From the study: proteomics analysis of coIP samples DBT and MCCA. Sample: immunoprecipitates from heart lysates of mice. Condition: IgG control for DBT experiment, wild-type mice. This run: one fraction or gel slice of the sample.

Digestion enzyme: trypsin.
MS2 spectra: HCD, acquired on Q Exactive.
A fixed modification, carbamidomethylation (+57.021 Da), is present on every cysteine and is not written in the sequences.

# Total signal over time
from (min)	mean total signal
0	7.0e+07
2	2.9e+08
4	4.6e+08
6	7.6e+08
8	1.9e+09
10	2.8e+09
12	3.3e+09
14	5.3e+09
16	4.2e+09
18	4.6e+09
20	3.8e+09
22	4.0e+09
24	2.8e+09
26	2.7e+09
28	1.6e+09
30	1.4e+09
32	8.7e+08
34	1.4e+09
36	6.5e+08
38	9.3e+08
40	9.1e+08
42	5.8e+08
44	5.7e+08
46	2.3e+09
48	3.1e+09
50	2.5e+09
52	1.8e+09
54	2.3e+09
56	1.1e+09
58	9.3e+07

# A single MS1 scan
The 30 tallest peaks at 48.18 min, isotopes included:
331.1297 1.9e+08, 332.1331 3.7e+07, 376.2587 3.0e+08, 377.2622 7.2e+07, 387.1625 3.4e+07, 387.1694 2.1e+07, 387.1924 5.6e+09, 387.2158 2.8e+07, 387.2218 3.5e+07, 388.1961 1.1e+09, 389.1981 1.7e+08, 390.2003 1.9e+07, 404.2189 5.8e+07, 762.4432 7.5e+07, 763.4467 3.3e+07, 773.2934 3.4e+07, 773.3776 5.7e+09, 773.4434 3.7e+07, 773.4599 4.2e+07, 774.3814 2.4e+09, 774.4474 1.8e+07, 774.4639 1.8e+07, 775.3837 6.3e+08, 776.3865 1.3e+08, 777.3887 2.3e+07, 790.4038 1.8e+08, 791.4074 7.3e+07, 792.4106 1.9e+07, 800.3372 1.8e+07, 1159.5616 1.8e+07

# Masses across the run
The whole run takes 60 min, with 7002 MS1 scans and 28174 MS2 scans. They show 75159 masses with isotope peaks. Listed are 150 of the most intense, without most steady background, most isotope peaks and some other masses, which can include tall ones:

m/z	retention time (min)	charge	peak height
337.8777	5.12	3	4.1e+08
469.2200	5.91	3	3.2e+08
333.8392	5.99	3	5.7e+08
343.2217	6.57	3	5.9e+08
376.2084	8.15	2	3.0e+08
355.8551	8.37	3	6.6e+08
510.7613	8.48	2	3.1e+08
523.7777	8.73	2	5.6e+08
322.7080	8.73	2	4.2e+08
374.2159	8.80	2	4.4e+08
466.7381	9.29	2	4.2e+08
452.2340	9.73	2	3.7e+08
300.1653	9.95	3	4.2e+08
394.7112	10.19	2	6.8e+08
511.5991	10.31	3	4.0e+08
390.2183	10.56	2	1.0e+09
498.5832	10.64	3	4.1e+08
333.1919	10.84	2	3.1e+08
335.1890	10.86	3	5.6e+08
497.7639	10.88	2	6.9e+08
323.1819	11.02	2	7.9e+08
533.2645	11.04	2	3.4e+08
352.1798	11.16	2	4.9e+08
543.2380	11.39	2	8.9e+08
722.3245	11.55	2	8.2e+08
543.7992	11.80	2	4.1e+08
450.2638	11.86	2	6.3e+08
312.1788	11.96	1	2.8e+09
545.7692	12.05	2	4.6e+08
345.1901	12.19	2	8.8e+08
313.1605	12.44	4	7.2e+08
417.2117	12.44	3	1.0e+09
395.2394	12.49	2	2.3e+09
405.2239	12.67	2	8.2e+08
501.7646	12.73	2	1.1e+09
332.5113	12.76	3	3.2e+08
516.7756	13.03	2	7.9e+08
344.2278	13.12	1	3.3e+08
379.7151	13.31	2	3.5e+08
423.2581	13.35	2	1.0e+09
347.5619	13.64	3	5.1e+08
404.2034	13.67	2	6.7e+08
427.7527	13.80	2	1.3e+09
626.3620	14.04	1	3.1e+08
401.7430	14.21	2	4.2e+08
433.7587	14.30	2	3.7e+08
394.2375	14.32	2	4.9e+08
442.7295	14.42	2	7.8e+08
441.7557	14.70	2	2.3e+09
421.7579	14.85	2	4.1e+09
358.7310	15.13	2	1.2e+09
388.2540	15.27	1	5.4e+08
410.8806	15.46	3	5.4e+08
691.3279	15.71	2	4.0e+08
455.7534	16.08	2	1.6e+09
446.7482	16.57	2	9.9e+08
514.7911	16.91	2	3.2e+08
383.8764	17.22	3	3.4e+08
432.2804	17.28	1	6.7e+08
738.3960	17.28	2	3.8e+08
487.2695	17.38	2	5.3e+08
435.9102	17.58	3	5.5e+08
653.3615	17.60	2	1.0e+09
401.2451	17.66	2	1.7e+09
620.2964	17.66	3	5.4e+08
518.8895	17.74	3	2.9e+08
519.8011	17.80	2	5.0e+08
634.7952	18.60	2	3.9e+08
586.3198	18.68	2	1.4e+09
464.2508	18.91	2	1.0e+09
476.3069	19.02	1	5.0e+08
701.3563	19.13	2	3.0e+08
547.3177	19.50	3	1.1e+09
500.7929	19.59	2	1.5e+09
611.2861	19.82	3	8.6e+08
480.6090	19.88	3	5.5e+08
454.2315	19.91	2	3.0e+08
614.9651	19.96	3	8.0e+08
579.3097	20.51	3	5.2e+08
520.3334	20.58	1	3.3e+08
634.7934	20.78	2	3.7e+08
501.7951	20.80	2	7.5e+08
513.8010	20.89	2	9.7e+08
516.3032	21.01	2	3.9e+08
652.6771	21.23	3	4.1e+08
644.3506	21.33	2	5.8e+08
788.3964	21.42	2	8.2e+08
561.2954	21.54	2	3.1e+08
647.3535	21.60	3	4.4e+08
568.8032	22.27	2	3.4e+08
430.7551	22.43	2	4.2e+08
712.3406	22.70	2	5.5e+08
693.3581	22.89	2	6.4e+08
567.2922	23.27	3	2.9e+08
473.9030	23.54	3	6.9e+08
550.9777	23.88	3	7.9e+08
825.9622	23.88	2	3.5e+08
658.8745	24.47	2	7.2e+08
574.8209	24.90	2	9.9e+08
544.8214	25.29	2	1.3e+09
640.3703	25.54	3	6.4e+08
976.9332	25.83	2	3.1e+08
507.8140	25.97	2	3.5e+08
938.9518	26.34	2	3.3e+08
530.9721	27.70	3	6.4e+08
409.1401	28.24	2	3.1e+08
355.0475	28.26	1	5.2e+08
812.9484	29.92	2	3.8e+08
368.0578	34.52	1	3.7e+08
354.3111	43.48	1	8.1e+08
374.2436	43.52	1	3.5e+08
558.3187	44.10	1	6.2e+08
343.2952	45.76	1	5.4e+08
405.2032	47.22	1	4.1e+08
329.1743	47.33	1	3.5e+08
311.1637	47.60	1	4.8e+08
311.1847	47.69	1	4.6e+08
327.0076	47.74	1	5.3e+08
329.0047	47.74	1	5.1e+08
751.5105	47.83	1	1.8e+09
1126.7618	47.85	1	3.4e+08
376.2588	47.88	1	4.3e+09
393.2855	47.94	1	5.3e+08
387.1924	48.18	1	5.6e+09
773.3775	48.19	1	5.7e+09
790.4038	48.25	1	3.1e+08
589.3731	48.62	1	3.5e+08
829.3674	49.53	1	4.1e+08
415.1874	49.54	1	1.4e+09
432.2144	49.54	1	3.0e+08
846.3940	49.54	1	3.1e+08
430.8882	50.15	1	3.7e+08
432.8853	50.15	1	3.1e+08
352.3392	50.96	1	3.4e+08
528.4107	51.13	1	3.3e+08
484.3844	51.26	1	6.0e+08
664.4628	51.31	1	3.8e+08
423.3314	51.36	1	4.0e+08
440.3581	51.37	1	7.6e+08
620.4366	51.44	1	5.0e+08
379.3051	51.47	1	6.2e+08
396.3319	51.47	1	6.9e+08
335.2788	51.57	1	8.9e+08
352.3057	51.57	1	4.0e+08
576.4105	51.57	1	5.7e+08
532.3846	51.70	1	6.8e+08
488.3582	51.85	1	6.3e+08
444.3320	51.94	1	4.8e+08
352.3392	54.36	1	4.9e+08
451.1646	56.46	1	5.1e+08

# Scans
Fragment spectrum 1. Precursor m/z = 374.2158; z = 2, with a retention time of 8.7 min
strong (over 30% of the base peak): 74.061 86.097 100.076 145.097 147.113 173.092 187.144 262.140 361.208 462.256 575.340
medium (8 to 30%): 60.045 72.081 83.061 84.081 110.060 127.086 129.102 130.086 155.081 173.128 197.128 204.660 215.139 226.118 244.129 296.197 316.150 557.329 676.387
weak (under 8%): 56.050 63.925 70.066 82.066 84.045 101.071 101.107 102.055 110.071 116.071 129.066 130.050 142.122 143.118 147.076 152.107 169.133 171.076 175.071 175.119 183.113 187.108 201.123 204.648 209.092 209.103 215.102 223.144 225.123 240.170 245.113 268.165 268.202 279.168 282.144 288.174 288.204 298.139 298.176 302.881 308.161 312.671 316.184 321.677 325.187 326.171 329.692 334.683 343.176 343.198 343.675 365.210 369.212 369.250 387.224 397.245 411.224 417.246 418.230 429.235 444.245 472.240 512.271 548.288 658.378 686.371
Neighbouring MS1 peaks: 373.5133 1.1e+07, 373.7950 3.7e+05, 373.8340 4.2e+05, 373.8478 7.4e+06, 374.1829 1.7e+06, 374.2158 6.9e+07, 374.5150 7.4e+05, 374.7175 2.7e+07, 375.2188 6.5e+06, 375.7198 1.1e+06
Candidate sequences:
#1 ATLTVDK (99%)
Peak identities: 147.113 -> y1, 262.140 -> y2, 361.208 -> y3, 462.256 -> y4, 575.340 -> y5, 288.174 -> y5 2+, 676.387 -> y6, 173.092 -> b2, 387.224 -> b4, 129.102 -> y1-H2O, 130.086 -> y1-NH3, 244.129 -> y2-H2O, 245.113 -> y2-NH3, 343.198 -> y3-H2O, 444.245 -> y4-H2O, 557.329 -> y5-H2O, 279.168 -> y5-H2O 2+, 658.378 -> y6-H2O, 329.692 -> y6-H2O 2+, 155.081 -> b2-H2O, 268.165 -> b3-H2O, 369.212 -> b4-H2O, 145.097 -> a2, 365.210 -> p-H2O 2+, 173.128 -> internal TV-CO, 183.113 -> internal TV-H2O, 187.108 -> internal VD-CO, 187.144 -> internal TL-CO, 197.128 -> internal TL-H2O, 201.123 -> internal TV, 215.102 -> internal VD, 215.139 -> internal TL, 298.139 -> internal TVD-H2O, 298.176 -> internal TLT-H2O, 316.150 -> internal TVD, 316.184 -> internal TLT, 429.235 -> internal LTVD, 72.081 -> immonium V, 74.061 -> immonium T, 84.081 -> immonium K-NH3, 86.097 -> immonium L/I, 101.107 -> immonium K

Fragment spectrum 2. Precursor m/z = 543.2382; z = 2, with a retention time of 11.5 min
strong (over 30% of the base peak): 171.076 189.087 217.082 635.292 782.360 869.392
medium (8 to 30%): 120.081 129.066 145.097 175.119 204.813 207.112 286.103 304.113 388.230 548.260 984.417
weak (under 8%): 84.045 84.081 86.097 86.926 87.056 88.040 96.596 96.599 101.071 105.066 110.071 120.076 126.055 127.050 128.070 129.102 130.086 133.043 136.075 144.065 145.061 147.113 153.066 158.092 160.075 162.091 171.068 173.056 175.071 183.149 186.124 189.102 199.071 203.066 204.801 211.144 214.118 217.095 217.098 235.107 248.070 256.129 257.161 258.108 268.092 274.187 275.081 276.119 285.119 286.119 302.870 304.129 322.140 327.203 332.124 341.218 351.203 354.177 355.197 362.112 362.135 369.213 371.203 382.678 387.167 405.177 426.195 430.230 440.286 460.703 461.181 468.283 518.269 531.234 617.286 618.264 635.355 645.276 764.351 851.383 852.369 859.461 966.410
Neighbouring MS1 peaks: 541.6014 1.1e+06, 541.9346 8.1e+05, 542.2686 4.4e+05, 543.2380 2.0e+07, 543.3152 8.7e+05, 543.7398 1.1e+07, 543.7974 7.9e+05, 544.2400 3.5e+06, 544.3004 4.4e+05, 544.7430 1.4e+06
Candidate sequences:
#1 TDSFSCNVR (99%)
Peak identities: 175.119 -> y1, 274.187 -> y2, 388.230 -> y3, 548.260 -> y4, 635.292 -> y5, 782.360 -> y6, 869.392 -> y7, 984.417 -> y8, 217.082 -> b2, 304.113 -> b3, 158.092 -> y1-NH3, 257.161 -> y2-NH3, 371.203 -> y3-NH3, 531.234 -> y4-NH3, 617.286 -> y5-H2O, 618.264 -> y5-NH3, 764.351 -> y6-H2O, 382.678 -> y6-H2O 2+, 851.383 -> y7-H2O, 852.369 -> y7-NH3, 426.195 -> y7-H2O 2+, 966.410 -> y8-H2O, 199.071 -> b2-H2O, 286.103 -> b3-H2O, 189.087 -> a2, 276.119 -> a3, 175.071 -> internal DS-CO, 186.124 -> internal NV-CO, 203.066 -> internal DS, 207.112 -> internal SF-CO, 214.118 -> internal NV, 217.098 -> internal SF-H2O, 235.107 -> internal SF, 248.070 -> internal SC, 275.081 -> internal CN, 304.129 -> internal SFS-H2O, 322.140 -> internal SFS, 362.112 -> internal SCN, 461.181 -> internal SCNV, 87.056 -> immonium N, 88.040 -> immonium D, 120.081 -> immonium F, 133.043 -> immonium C(cam)

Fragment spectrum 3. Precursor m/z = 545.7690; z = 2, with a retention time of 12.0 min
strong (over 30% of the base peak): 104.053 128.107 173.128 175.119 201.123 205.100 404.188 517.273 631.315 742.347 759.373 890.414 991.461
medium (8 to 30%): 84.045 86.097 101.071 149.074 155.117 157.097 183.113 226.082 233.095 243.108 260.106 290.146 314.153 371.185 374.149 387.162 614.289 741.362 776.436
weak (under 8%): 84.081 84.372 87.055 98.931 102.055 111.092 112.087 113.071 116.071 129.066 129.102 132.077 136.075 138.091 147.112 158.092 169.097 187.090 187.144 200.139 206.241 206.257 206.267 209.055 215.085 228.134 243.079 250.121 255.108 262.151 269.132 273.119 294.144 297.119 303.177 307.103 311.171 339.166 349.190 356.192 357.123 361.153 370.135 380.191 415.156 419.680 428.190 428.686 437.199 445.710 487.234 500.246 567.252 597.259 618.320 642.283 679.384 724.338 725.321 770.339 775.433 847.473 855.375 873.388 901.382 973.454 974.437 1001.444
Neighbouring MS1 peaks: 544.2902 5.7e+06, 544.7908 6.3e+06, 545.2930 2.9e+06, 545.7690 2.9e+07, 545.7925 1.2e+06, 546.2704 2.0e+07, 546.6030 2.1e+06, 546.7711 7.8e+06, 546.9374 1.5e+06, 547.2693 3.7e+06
Candidate sequences:
#1 VTMQNLNDR (99%)
Peak identities: 175.119 -> y1, 290.146 -> y2, 404.188 -> y3, 517.273 -> y4, 631.315 -> y5, 759.373 -> y6, 380.191 -> y6 2+, 890.414 -> y7, 445.710 -> y7 2+, 991.461 -> y8, 201.123 -> b2, 158.092 -> y1-NH3, 273.119 -> y2-NH3, 387.162 -> y3-NH3, 500.246 -> y4-NH3, 614.289 -> y5-NH3, 741.362 -> y6-H2O, 742.347 -> y6-NH3, 371.185 -> y6-H2O 2+, 873.388 -> y7-NH3, 437.199 -> y7-NH3 2+, 973.454 -> y8-H2O, 974.437 -> y8-NH3, 487.234 -> y8-H2O 2+, 183.113 -> b2-H2O, 314.153 -> b3-H2O, 173.128 -> a2, 200.139 -> internal NL-CO, 205.100 -> internal TM-CO, 215.085 -> internal TM-H2O, 228.134 -> internal NL, 233.095 -> internal TM, 243.108 -> internal QN, 260.106 -> internal MQ, 356.192 -> internal QNL, 361.153 -> internal TMQ, 374.149 -> internal MQN, 84.045 -> immonium Q-NH3, 86.097 -> immonium L/I, 87.055 -> immonium N, 101.071 -> immonium Q, 104.053 -> immonium M, 112.087 -> immonium R-NH3

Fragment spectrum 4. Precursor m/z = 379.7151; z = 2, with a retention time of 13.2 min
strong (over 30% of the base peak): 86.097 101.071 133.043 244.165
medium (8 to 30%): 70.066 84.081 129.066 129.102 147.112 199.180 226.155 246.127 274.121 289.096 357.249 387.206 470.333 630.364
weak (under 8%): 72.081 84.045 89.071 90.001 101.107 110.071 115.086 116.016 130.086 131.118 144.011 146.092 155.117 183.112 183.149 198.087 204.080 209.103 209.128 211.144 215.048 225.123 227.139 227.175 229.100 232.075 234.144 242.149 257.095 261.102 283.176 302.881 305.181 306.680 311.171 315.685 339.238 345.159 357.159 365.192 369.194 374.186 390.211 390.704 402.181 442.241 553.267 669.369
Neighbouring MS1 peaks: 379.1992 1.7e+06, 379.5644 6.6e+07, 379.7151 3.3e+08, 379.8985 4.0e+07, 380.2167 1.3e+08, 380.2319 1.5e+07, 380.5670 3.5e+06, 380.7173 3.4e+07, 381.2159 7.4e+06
Candidate sequences:
#1 GACLLPK (99%)
Peak identities: 147.112 -> y1, 244.165 -> y2, 357.249 -> y3, 470.333 -> y4, 630.364 -> y5, 315.685 -> y5 2+, 129.066 -> b2, 289.096 -> b3, 402.181 -> b4, 129.102 -> y1-H2O, 130.086 -> y1-NH3, 226.155 -> y2-H2O, 227.139 -> y2-NH3, 339.238 -> y3-H2O, 101.071 -> a2, 261.102 -> a3, 374.186 -> a4, 183.149 -> internal LP-CO, 199.180 -> internal LL-CO, 204.080 -> internal AC-CO, 211.144 -> internal LP, 227.175 -> internal LL, 232.075 -> internal AC, 246.127 -> internal CL-CO, 274.121 -> internal CL, 345.159 -> internal ACL, 387.206 -> internal CLL, 70.066 -> immonium P, 84.081 -> immonium K-NH3, 86.097 -> immonium L/I, 101.107 -> immonium K, 133.043 -> immonium C(cam)

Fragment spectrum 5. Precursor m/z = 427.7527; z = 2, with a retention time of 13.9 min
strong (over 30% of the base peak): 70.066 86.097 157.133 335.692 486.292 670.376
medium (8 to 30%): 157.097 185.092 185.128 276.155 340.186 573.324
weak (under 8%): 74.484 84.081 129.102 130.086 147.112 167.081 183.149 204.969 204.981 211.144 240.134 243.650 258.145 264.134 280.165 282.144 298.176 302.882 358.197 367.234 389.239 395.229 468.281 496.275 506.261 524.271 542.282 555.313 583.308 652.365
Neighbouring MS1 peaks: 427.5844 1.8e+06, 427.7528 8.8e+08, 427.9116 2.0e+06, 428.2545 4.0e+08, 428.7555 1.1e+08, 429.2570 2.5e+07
Candidate sequences:
#1 ALPSPIEK (99%)
Peak identities: 147.112 -> y1, 276.155 -> y2, 389.239 -> y3, 486.292 -> y4, 243.650 -> y4 2+, 573.324 -> y5, 670.376 -> y6, 335.692 -> y6 2+, 185.128 -> b2, 129.102 -> y1-H2O, 130.086 -> y1-NH3, 258.145 -> y2-H2O, 468.281 -> y4-H2O, 555.313 -> y5-H2O, 652.365 -> y6-H2O, 157.133 -> a2, 157.097 -> internal PS-CO, 167.081 -> internal PS-H2O, 183.149 -> internal LP-CO, 185.092 -> internal PS, 211.144 -> internal LP, 264.134 -> internal PSP-H2O, 280.165 -> internal LPS-H2O, 282.144 -> internal PSP, 298.176 -> internal LPS, 340.186 -> internal PIE, 395.229 -> internal LPSP, 524.271 -> internal PSPIE, 70.066 -> immonium P, 84.081 -> immonium K-NH3, 86.097 -> immonium L/I

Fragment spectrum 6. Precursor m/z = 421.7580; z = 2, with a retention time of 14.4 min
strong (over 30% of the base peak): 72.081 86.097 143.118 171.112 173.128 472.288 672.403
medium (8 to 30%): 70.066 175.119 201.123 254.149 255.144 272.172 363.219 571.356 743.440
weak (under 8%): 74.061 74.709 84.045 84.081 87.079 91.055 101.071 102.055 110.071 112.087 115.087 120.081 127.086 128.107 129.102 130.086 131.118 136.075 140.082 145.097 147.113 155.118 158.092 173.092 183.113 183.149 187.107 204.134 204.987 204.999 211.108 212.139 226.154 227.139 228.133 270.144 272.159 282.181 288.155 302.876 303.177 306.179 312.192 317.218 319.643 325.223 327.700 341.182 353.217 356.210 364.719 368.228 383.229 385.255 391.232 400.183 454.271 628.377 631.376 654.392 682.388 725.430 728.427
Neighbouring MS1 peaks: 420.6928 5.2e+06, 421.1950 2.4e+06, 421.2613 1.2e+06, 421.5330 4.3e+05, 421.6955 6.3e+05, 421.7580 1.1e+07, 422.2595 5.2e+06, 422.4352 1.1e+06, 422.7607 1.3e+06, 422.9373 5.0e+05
Candidate sequences:
#1 VATVSLPR (99%)
Peak identities: 175.119 -> y1, 272.172 -> y2, 385.255 -> y3, 472.288 -> y4, 672.403 -> y6, 743.440 -> y7, 171.112 -> b2, 272.159 -> b3, 158.092 -> y1-NH3, 255.144 -> y2-NH3, 368.228 -> y3-NH3, 228.133 -> y4-NH3 2+, 654.392 -> y6-H2O, 327.700 -> y6-H2O 2+, 725.430 -> y7-H2O, 363.219 -> y7-H2O 2+, 254.149 -> b3-H2O, 353.217 -> b4-H2O, 143.118 -> a2, 145.097 -> internal AT-CO, 173.092 -> internal AT, 173.128 -> internal TV-CO, 183.113 -> internal TV-H2O, 187.107 -> internal VS, 201.123 -> internal TV, 270.144 -> internal TVS-H2O, 288.155 -> internal TVS, 70.066 -> immonium P, 72.081 -> immonium V, 74.061 -> immonium T, 86.097 -> immonium L/I, 112.087 -> immonium R-NH3

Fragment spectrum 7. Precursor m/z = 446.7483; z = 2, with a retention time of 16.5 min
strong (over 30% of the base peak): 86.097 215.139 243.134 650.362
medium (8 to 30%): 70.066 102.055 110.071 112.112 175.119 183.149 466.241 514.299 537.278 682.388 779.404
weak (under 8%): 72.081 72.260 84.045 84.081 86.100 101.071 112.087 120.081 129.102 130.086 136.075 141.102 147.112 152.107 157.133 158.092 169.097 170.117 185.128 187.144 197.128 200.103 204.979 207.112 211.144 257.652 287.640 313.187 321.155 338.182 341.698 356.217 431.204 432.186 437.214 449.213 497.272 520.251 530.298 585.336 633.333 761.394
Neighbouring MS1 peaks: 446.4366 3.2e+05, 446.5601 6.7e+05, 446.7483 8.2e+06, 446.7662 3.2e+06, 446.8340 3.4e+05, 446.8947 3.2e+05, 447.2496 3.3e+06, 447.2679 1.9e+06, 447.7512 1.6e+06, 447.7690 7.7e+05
Candidate sequences:
#1 LELAQYR (99%)
Peak identities: 175.119 -> y1, 338.182 -> y2, 466.241 -> y3, 537.278 -> y4, 650.362 -> y5, 779.404 -> y6, 243.134 -> b2, 356.217 -> b3, 158.092 -> y1-NH3, 321.155 -> y2-NH3, 449.213 -> y3-NH3, 520.251 -> y4-NH3, 633.333 -> y5-NH3, 761.394 -> y6-H2O, 215.139 -> a2, 157.133 -> internal LA-CO, 185.128 -> internal LA, 200.103 -> internal AQ, 313.187 -> internal LAQ, 84.045 -> immonium E-H2O, 86.097 -> immonium L/I, 101.071 -> immonium Q, 102.055 -> immonium E, 112.087 -> immonium R-NH3, 136.075 -> immonium Y

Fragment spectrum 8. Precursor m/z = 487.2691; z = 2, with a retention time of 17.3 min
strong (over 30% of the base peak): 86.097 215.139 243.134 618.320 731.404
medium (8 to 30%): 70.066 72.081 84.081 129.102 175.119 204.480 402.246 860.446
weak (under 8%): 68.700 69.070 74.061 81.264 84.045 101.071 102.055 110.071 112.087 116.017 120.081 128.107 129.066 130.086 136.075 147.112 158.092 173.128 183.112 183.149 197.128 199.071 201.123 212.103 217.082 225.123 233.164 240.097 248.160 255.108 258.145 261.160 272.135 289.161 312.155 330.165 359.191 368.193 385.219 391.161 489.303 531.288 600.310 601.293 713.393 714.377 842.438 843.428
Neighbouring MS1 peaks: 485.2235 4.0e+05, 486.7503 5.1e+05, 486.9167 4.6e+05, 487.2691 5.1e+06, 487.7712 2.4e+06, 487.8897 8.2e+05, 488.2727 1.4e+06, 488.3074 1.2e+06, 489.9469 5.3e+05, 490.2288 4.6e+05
Candidate sequences:
#1 IEISELNR (99%)
Peak identities: 175.119 -> y1, 289.161 -> y2, 402.246 -> y3, 531.288 -> y4, 618.320 -> y5, 731.404 -> y6, 860.446 -> y7, 243.134 -> b2, 158.092 -> y1-NH3, 272.135 -> y2-NH3, 385.219 -> y3-NH3, 600.310 -> y5-H2O, 601.293 -> y5-NH3, 713.393 -> y6-H2O, 714.377 -> y6-NH3, 842.438 -> y7-H2O, 225.123 -> b2-H2O, 215.139 -> a2, 173.128 -> internal IS-CO, 183.112 -> internal IS-H2O, 199.071 -> internal SE-H2O, 201.123 -> internal IS, 217.082 -> internal SE, 312.155 -> internal EIS-H2O, 330.165 -> internal EIS, 84.045 -> immonium E-H2O, 86.097 -> immonium L/I, 102.055 -> immonium E, 112.087 -> immonium R-NH3

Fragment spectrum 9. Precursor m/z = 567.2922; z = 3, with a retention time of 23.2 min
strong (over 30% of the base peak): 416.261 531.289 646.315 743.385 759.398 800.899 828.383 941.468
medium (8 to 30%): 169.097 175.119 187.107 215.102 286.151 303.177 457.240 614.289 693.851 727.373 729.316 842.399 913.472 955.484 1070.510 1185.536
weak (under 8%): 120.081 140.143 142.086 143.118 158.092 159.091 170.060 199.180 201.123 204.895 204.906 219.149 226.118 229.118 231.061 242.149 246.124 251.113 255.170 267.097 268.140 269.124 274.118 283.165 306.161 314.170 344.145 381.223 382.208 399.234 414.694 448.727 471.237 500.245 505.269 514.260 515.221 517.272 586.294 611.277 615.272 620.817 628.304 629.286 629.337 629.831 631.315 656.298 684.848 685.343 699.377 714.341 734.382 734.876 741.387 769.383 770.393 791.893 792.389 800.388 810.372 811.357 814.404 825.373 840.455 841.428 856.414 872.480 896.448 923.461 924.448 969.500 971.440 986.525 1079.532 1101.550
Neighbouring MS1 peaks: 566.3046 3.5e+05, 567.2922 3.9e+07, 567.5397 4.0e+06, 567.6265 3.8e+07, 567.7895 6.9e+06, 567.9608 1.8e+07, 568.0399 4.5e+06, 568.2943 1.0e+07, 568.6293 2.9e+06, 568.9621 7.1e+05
Candidate sequences:
#1 VDVERDNLIDDLQR (99%)
Peak identities: 175.119 -> y1, 303.177 -> y2, 416.261 -> y3, 531.289 -> y4, 646.315 -> y5, 759.398 -> y6, 872.480 -> y7, 986.525 -> y8, 1101.550 -> y9, 693.851 -> y11 2+, 743.385 -> y12 2+, 800.899 -> y13 2+, 215.102 -> b2, 314.170 -> b3, 714.341 -> b6, 828.383 -> b7, 414.694 -> b7 2+, 941.468 -> b8, 471.237 -> b8 2+, 158.092 -> y1-NH3, 286.151 -> y2-NH3, 399.234 -> y3-NH3, 514.260 -> y4-NH3, 628.304 -> y5-H2O, 629.286 -> y5-NH3, 741.387 -> y6-H2O, 969.500 -> y8-NH3, 620.817 -> y10-NH3 2+, 684.848 -> y11-H2O 2+, 685.343 -> y11-NH3 2+, 734.382 -> y12-H2O 2+, 734.876 -> y12-NH3 2+, 791.893 -> y13-H2O 2+, 792.389 -> y13-NH3 2+, 810.372 -> b7-H2O, 811.357 -> b7-NH3, 923.461 -> b8-H2O, 924.448 -> b8-NH3, 187.107 -> a2, 800.388 -> a7, 913.472 -> a8, 201.123 -> internal VE-CO, 229.118 -> internal VE, 231.061 -> internal DD, 242.149 -> internal LQ, 344.145 -> internal DVE, 500.245 -> internal DVER, 515.221 -> internal ERDN

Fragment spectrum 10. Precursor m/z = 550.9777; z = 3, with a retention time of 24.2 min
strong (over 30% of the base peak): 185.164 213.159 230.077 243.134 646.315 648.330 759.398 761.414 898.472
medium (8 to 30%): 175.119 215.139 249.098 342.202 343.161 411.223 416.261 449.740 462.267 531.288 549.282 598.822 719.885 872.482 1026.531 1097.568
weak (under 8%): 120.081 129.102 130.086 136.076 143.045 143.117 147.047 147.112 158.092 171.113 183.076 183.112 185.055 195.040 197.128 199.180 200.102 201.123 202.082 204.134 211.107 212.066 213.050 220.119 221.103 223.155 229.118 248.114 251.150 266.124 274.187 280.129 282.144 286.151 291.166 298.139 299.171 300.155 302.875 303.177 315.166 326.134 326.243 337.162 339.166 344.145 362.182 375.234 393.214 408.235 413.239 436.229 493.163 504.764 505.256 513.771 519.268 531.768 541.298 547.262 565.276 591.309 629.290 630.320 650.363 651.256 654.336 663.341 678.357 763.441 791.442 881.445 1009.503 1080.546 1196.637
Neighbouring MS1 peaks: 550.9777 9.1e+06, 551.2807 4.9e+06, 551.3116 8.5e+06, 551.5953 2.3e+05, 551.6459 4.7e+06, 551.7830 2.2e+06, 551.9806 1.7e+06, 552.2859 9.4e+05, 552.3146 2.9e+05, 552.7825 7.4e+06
Candidate sequences:
#1 LVLEVAQHLGESTVR (99%)
Peak identities: 175.119 -> y1, 274.187 -> y2, 375.234 -> y3, 462.267 -> y4, 591.309 -> y5, 648.330 -> y6, 761.414 -> y7, 898.472 -> y8, 449.740 -> y8 2+, 1026.531 -> y9, 513.771 -> y9 2+, 1097.568 -> y10, 549.282 -> y10 2+, 1196.637 -> y11, 598.822 -> y11 2+, 663.341 -> y12 2+, 719.885 -> y13 2+, 213.159 -> b2, 326.243 -> b3, 158.092 -> y1-NH3, 630.320 -> y6-H2O, 881.445 -> y8-NH3, 1009.503 -> y9-NH3, 504.764 -> y9-H2O 2+, 505.256 -> y9-NH3 2+, 1080.546 -> y10-NH3, 654.336 -> y12-H2O 2+, 185.164 -> a2, 143.117 -> internal VA-CO, 171.113 -> internal VA, 183.112 -> internal TV-H2O, 200.102 -> internal AQ, 201.123 -> internal TV, 211.107 -> internal EV-H2O, 215.139 -> internal LE-CO, 223.155 -> internal HL-CO, 229.118 -> internal EV, 243.134 -> internal LE, 251.150 -> internal HL, 266.124 -> internal QH, 282.144 -> internal EVA-H2O, 299.171 -> internal VAQ, 300.155 -> internal EVA, 337.162 -> internal AQH, 342.202 -> internal VLE, 413.239 -> internal LEVA, 436.229 -> internal VAQH
Another precursor seems to contribute: DNLIDDLQR, charge 2, m/z 551.28; its peaks: 230.077 -> b2, 303.177 -> y2, 343.161 -> b3, 416.261 -> y3, 531.288 -> y4, 646.315 -> y5, 759.398 -> y6, 872.482 -> y7

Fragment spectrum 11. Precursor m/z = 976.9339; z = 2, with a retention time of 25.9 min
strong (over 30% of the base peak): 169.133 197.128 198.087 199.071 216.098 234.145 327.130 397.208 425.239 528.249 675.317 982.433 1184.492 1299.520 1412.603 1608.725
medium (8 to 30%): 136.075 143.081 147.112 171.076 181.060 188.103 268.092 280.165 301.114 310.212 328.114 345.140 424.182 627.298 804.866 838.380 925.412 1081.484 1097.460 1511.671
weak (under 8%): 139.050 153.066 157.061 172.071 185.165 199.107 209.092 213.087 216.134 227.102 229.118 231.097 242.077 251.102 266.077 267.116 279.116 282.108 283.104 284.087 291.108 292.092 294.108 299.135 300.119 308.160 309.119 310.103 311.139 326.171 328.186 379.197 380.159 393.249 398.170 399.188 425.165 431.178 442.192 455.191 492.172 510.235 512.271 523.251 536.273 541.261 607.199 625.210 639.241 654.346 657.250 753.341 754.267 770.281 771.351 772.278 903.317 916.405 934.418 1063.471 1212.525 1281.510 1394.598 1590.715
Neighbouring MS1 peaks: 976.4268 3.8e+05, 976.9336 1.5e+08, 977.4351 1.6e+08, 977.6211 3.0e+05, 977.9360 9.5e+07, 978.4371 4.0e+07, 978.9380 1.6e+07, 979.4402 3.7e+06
Candidate sequences:
#1 NTEPVLDSDGSYFMYSK (99%)
Peak identities: 147.112 -> y1, 234.145 -> y2, 397.208 -> y3, 528.249 -> y4, 675.317 -> y5, 838.380 -> y6, 925.412 -> y7, 982.433 -> y8, 1097.460 -> y9, 1184.492 -> y10, 1299.520 -> y11, 1412.603 -> y12, 1511.671 -> y13, 1608.725 -> y14, 804.866 -> y14 2+, 216.098 -> b2, 345.140 -> b3, 442.192 -> b4, 541.261 -> b5, 654.346 -> b6, 216.134 -> y2-H2O, 379.197 -> y3-H2O, 510.235 -> y4-H2O, 1281.510 -> y11-H2O, 1394.598 -> y12-H2O, 1590.715 -> y14-H2O, 198.087 -> b2-H2O, 199.071 -> b2-NH3, 327.130 -> b3-H2O, 328.114 -> b3-NH3, 424.182 -> b4-H2O, 425.165 -> b4-NH3, 523.251 -> b5-H2O, 188.103 -> a2, 169.133 -> internal PV-CO, 197.128 -> internal PV, 199.107 -> internal EP-CO, 209.092 -> internal EP-H2O, 213.087 -> internal TE-H2O, 227.102 -> internal EP, 229.118 -> internal LD, 231.097 -> internal TE, 251.102 -> internal SY, 279.116 -> internal FM, 308.160 -> internal EPV-H2O, 310.212 -> internal PVL, 311.139 -> internal YF, 326.171 -> internal EPV, 328.186 -> internal VLD, 380.159 -> internal SYF-H2O, 398.170 -> internal SYF, 425.239 -> internal PVLD, 431.178 -> internal LDSD, 455.191 -> internal GSYF, 512.271 -> internal PVLDS, 627.298 -> internal PVLDSD, 136.075 -> immonium Y

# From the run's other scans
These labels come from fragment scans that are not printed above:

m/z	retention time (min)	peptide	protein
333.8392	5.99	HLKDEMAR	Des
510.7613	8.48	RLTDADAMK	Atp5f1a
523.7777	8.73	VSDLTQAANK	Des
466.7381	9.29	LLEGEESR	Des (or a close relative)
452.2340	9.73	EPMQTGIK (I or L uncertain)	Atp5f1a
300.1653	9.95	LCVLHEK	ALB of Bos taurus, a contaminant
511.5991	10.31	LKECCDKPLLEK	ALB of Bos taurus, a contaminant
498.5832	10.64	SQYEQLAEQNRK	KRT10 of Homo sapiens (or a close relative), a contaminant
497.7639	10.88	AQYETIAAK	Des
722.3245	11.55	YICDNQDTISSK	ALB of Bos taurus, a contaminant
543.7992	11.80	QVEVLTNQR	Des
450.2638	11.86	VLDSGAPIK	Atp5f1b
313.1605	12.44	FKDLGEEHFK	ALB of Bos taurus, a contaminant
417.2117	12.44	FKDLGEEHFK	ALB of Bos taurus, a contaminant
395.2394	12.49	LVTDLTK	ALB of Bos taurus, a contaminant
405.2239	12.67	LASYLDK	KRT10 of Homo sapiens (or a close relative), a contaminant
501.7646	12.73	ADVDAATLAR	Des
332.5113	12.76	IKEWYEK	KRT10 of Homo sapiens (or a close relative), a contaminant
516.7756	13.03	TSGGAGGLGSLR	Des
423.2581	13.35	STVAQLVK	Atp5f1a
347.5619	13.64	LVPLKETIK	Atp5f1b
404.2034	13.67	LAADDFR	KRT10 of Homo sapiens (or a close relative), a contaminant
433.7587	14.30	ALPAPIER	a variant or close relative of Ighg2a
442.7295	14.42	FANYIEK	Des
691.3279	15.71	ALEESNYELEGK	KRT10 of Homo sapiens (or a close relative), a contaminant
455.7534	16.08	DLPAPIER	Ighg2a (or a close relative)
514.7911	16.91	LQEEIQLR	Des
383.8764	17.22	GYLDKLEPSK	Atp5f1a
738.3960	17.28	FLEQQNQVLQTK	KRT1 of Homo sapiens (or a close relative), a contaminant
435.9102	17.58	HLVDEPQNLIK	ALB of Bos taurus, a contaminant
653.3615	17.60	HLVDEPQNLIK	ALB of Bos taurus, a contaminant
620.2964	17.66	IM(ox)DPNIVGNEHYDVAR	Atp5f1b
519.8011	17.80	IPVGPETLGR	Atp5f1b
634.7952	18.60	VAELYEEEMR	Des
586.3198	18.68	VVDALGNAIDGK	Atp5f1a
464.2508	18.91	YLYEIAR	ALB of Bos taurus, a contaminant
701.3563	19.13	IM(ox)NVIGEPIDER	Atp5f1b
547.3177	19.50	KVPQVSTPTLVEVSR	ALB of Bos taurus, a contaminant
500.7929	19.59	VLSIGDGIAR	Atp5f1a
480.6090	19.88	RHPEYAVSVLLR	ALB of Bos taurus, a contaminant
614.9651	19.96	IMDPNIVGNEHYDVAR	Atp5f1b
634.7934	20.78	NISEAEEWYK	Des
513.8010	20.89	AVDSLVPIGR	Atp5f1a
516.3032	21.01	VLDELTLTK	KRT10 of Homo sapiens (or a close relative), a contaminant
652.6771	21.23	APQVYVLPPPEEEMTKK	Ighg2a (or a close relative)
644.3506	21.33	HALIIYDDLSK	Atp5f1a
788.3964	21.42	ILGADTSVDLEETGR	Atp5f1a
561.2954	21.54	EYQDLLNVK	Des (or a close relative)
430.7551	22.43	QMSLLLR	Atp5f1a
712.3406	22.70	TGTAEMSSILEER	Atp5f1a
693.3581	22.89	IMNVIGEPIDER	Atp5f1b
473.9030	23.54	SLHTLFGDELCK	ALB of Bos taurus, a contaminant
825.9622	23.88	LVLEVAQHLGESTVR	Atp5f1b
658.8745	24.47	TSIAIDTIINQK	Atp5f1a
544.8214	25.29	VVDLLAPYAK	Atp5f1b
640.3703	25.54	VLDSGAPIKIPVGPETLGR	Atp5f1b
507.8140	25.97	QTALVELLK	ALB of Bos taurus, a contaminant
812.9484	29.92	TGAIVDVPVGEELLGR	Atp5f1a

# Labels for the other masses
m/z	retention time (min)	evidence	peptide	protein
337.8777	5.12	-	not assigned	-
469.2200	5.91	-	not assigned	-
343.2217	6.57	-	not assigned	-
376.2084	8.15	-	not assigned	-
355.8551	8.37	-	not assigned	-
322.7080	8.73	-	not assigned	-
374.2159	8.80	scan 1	ATLTVDK	Igh (or a close relative)
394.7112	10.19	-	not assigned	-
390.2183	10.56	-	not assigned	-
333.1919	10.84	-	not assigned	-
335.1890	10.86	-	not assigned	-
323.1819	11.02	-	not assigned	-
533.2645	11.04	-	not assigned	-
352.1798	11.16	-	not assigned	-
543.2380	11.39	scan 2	TDSFSCNVR	Ighg
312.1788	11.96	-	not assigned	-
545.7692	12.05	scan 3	VTMQNLNDR	KRT10 of Homo sapiens (or a close relative), a contaminant
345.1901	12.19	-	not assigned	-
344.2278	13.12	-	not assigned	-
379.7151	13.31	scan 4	GACLLPK	ALB of Bos taurus, a contaminant
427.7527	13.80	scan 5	ALPSPIEK	Ig-like domain-containing protein (Q9D8L4)
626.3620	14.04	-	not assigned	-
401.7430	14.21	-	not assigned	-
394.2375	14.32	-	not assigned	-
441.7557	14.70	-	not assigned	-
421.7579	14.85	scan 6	VATVSLPR	Trypsin (P00761) of Sus scrofa, a contaminant
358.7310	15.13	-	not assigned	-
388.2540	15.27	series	probably an ethoxylated polymer, in a series 44.026 Da apart in neutral mass	-
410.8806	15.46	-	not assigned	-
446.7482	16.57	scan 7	LELAQYR	Atp5f1a
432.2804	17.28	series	probably an ethoxylated polymer, in a series 44.026 Da apart in neutral mass	-
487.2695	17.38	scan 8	IEISELNR	KRT1 of Homo sapiens (or a close relative), a contaminant
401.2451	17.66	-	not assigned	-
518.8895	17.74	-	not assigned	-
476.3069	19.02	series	probably an ethoxylated polymer, in a series 44.026 Da apart in neutral mass	-
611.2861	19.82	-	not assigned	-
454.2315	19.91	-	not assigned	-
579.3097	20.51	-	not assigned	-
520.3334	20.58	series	probably an ethoxylated polymer, in a series 44.026 Da apart in neutral mass	-
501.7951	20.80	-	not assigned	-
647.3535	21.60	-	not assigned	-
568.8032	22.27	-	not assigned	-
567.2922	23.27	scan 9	VDVERDNLIDDLQR	Des
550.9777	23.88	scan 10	LVLEVAQHLGESTVR	Atp5f1b
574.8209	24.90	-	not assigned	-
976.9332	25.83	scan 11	NTEPVLDSDGSYFMYSK	Ighg2a (or a close relative)
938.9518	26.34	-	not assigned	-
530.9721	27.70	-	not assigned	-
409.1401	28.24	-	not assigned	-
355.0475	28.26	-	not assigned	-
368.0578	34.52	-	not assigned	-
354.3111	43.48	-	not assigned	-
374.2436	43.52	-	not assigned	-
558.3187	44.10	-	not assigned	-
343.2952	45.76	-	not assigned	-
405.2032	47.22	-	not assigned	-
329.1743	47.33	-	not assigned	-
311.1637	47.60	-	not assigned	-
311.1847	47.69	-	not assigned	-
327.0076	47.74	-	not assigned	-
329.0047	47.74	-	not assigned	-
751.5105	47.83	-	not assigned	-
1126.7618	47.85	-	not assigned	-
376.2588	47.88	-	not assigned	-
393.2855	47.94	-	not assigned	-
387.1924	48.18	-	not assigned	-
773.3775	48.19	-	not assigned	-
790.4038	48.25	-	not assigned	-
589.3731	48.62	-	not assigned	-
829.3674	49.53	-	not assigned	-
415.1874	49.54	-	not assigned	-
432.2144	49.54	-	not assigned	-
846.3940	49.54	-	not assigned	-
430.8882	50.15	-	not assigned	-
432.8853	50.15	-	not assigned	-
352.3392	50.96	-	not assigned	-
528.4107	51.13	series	probably an ethoxylated polymer, in a series 44.026 Da apart in neutral mass	-
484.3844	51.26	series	probably an ethoxylated polymer, in a series 44.026 Da apart in neutral mass	-
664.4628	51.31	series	probably an ethoxylated polymer, in a series 44.026 Da apart in neutral mass	-
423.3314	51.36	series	probably an ethoxylated polymer, in a series 44.026 Da apart in neutral mass	-
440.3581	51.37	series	probably an ethoxylated polymer, in a series 44.026 Da apart in neutral mass	-
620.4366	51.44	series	probably an ethoxylated polymer, in a series 44.026 Da apart in neutral mass	-
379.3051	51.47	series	probably an ethoxylated polymer, in a series 44.026 Da apart in neutral mass	-
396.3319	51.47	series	probably an ethoxylated polymer, in a series 44.026 Da apart in neutral mass	-
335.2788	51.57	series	probably an ethoxylated polymer, in a series 44.026 Da apart in neutral mass	-
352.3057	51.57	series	probably an ethoxylated polymer, in a series 44.026 Da apart in neutral mass	-
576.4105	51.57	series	probably an ethoxylated polymer, in a series 44.026 Da apart in neutral mass	-
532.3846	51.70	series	probably an ethoxylated polymer, in a series 44.026 Da apart in neutral mass	-
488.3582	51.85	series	probably an ethoxylated polymer, in a series 44.026 Da apart in neutral mass	-
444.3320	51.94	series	probably an ethoxylated polymer, in a series 44.026 Da apart in neutral mass	-
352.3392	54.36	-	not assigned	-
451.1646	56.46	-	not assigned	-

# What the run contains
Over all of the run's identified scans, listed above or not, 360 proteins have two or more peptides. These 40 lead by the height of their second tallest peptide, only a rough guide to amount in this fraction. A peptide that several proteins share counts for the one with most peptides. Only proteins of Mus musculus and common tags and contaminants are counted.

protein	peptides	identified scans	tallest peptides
Immunoglobulin heavy constant gamma 2A (Ighg2a, P01865) (or a close relative)	35	166	1.9e+09 1.6e+09 4.1e+08
Albumin (ALB, P02769, Bos taurus), a common contaminant	95	402	2.3e+09 1.4e+09 1.1e+09
ATP synthase F(1) complex subunit alpha, mitochondrial (Atp5f1a, Q03265)	75	312	1.5e+09 1.4e+09 1.1e+09
ATP synthase F(1) complex catalytic subunit beta, mitochondrial (Atp5f1b, P56480)	51	297	1.3e+09 1.2e+09 9.2e+08
Desmin (Des, P31001)	56	249	1.1e+09 7.9e+08 7.8e+08
Keratin, type I cytoskeletal 10 (KRT10, P13645, Homo sapiens), a common contaminant	44	132	8.2e+08 6.7e+08 4.6e+08
Keratin, type II cytoskeletal 1 (KRT1, P04264, Homo sapiens), a common contaminant	54	179	5.3e+08 4.5e+08 3.8e+08
Ig gamma-3 chain C region (P03987)	15	48	2.7e+08 2.7e+08 2.7e+08
Keratin, type II cytoskeletal 2 epidermal (KRT2, P35908, Homo sapiens), a common contaminant	40	99	3.8e+08 2.2e+08 2.1e+08
Ig-like domain-containing protein (Q9D8L4)	27	92	1.3e+09 1.9e+08 1.8e+08
Ighg protein (Ighg, Q91Z05)	17	62	8.9e+08 1.9e+08 1.6e+08
MAb 31C6 heavy chain (HC, A0A0B6VMB2)	24	60	2.3e+08 1.8e+08 1.3e+08
Sarcalumenin (Srl, Q7TQ48)	33	77	1.5e+08 1.4e+08 1.1e+08
Vimentin (Vim, P20152)	41	83	1.1e+08 1.1e+08 7.1e+07
ADP/ATP translocase 1 (Slc25a4, P48962)	21	38	1.5e+08 1.0e+08 4.1e+07
Trifunctional enzyme subunit beta, mitochondrial (Hadhb, Q99JY0)	31	68	1.3e+08 9.9e+07 9.6e+07
Keratin, type I cytoskeletal 9 (KRT9, P35527, Homo sapiens), a common contaminant	25	59	1.4e+08 8.3e+07 7.5e+07
TFG protein (Tfg, Q9Z1A1)	16	26	1.3e+08 7.8e+07 2.6e+07
Trypsin (P00761, Sus scrofa), a common contaminant	7	48	4.1e+09 7.6e+07 3.2e+07
Heterogeneous nuclear ribonucleoprotein K (Hnrnpk, P61979)	19	41	1.0e+08 7.5e+07 4.6e+07
Elongation factor 1-alpha 2 (Eef1a2, P62631)	16	28	1.7e+08 7.1e+07 5.7e+07
Very long-chain specific acyl-CoA dehydrogenase, mitochondrial (Acadvl, P50544)	39	71	8.8e+07 7.0e+07 6.8e+07
Heterogeneous nuclear ribonucleoprotein L (Hnrnpl, Q8R081)	24	47	7.7e+07 6.8e+07 5.8e+07
Myosin-6 (Myh6, Q02566)	87	140	6.4e+07 6.4e+07 6.3e+07
Igh protein (Igh, Q58E61)	28	43	7.0e+07 6.3e+07 6.1e+07
Actin, alpha cardiac muscle 1 (Actc1, P68033) (or a close relative)	15	25	8.9e+07 6.3e+07 3.5e+07
Tubulin beta-4B chain (Tubb4b, P68372)	25	61	7.7e+07 5.9e+07 3.7e+07
Tubulin alpha-1A chain (Tuba1a, P68369) (or a close relative)	19	30	9.2e+07 5.3e+07 4.0e+07
Ribonuclease inhibitor (Rnh1, Q91VI7)	6	8	1.2e+08 4.7e+07 4.7e+07
Tubulin alpha-4A chain (Tuba4a, P68368)	2	2	4.9e+07 4.7e+07
Albumin (Alb, P07724)	25	35	5.0e+07 4.3e+07 4.1e+07
Igh protein (Igh, Q6PIP8)	5	18	5.8e+07 4.3e+07 1.9e+07
Keratin, type II cytoskeletal 5 (KRT5, P13647, Homo sapiens), a common contaminant	25	33	4.4e+07 3.9e+07 3.6e+07
Igh protein (Igh, Q6PJB2)	19	25	9.5e+07 3.8e+07 2.3e+07
RNA-binding protein FUS (Fus, P56959)	10	18	5.1e+07 3.8e+07 3.7e+07
60 kDa heat shock protein, mitochondrial (Hspd1, P63038)	27	34	3.7e+07 3.0e+07 2.5e+07
Heterogeneous nuclear ribonucleoprotein H (Hnrnph1, O35737)	16	29	5.9e+07 2.9e+07 2.5e+07
Isocitrate dehydrogenase [NADP], mitochondrial (Idh2, P54071)	20	32	3.1e+07 2.8e+07 2.6e+07
Hemoglobin subunit alpha (Hba, P01942)	8	10	3.4e+07 2.6e+07 1.5e+07
Atypical kinase COQ8A, mitochondrial (Coq8a, Q60936)	18	23	2.9e+07 2.5e+07 2.5e+07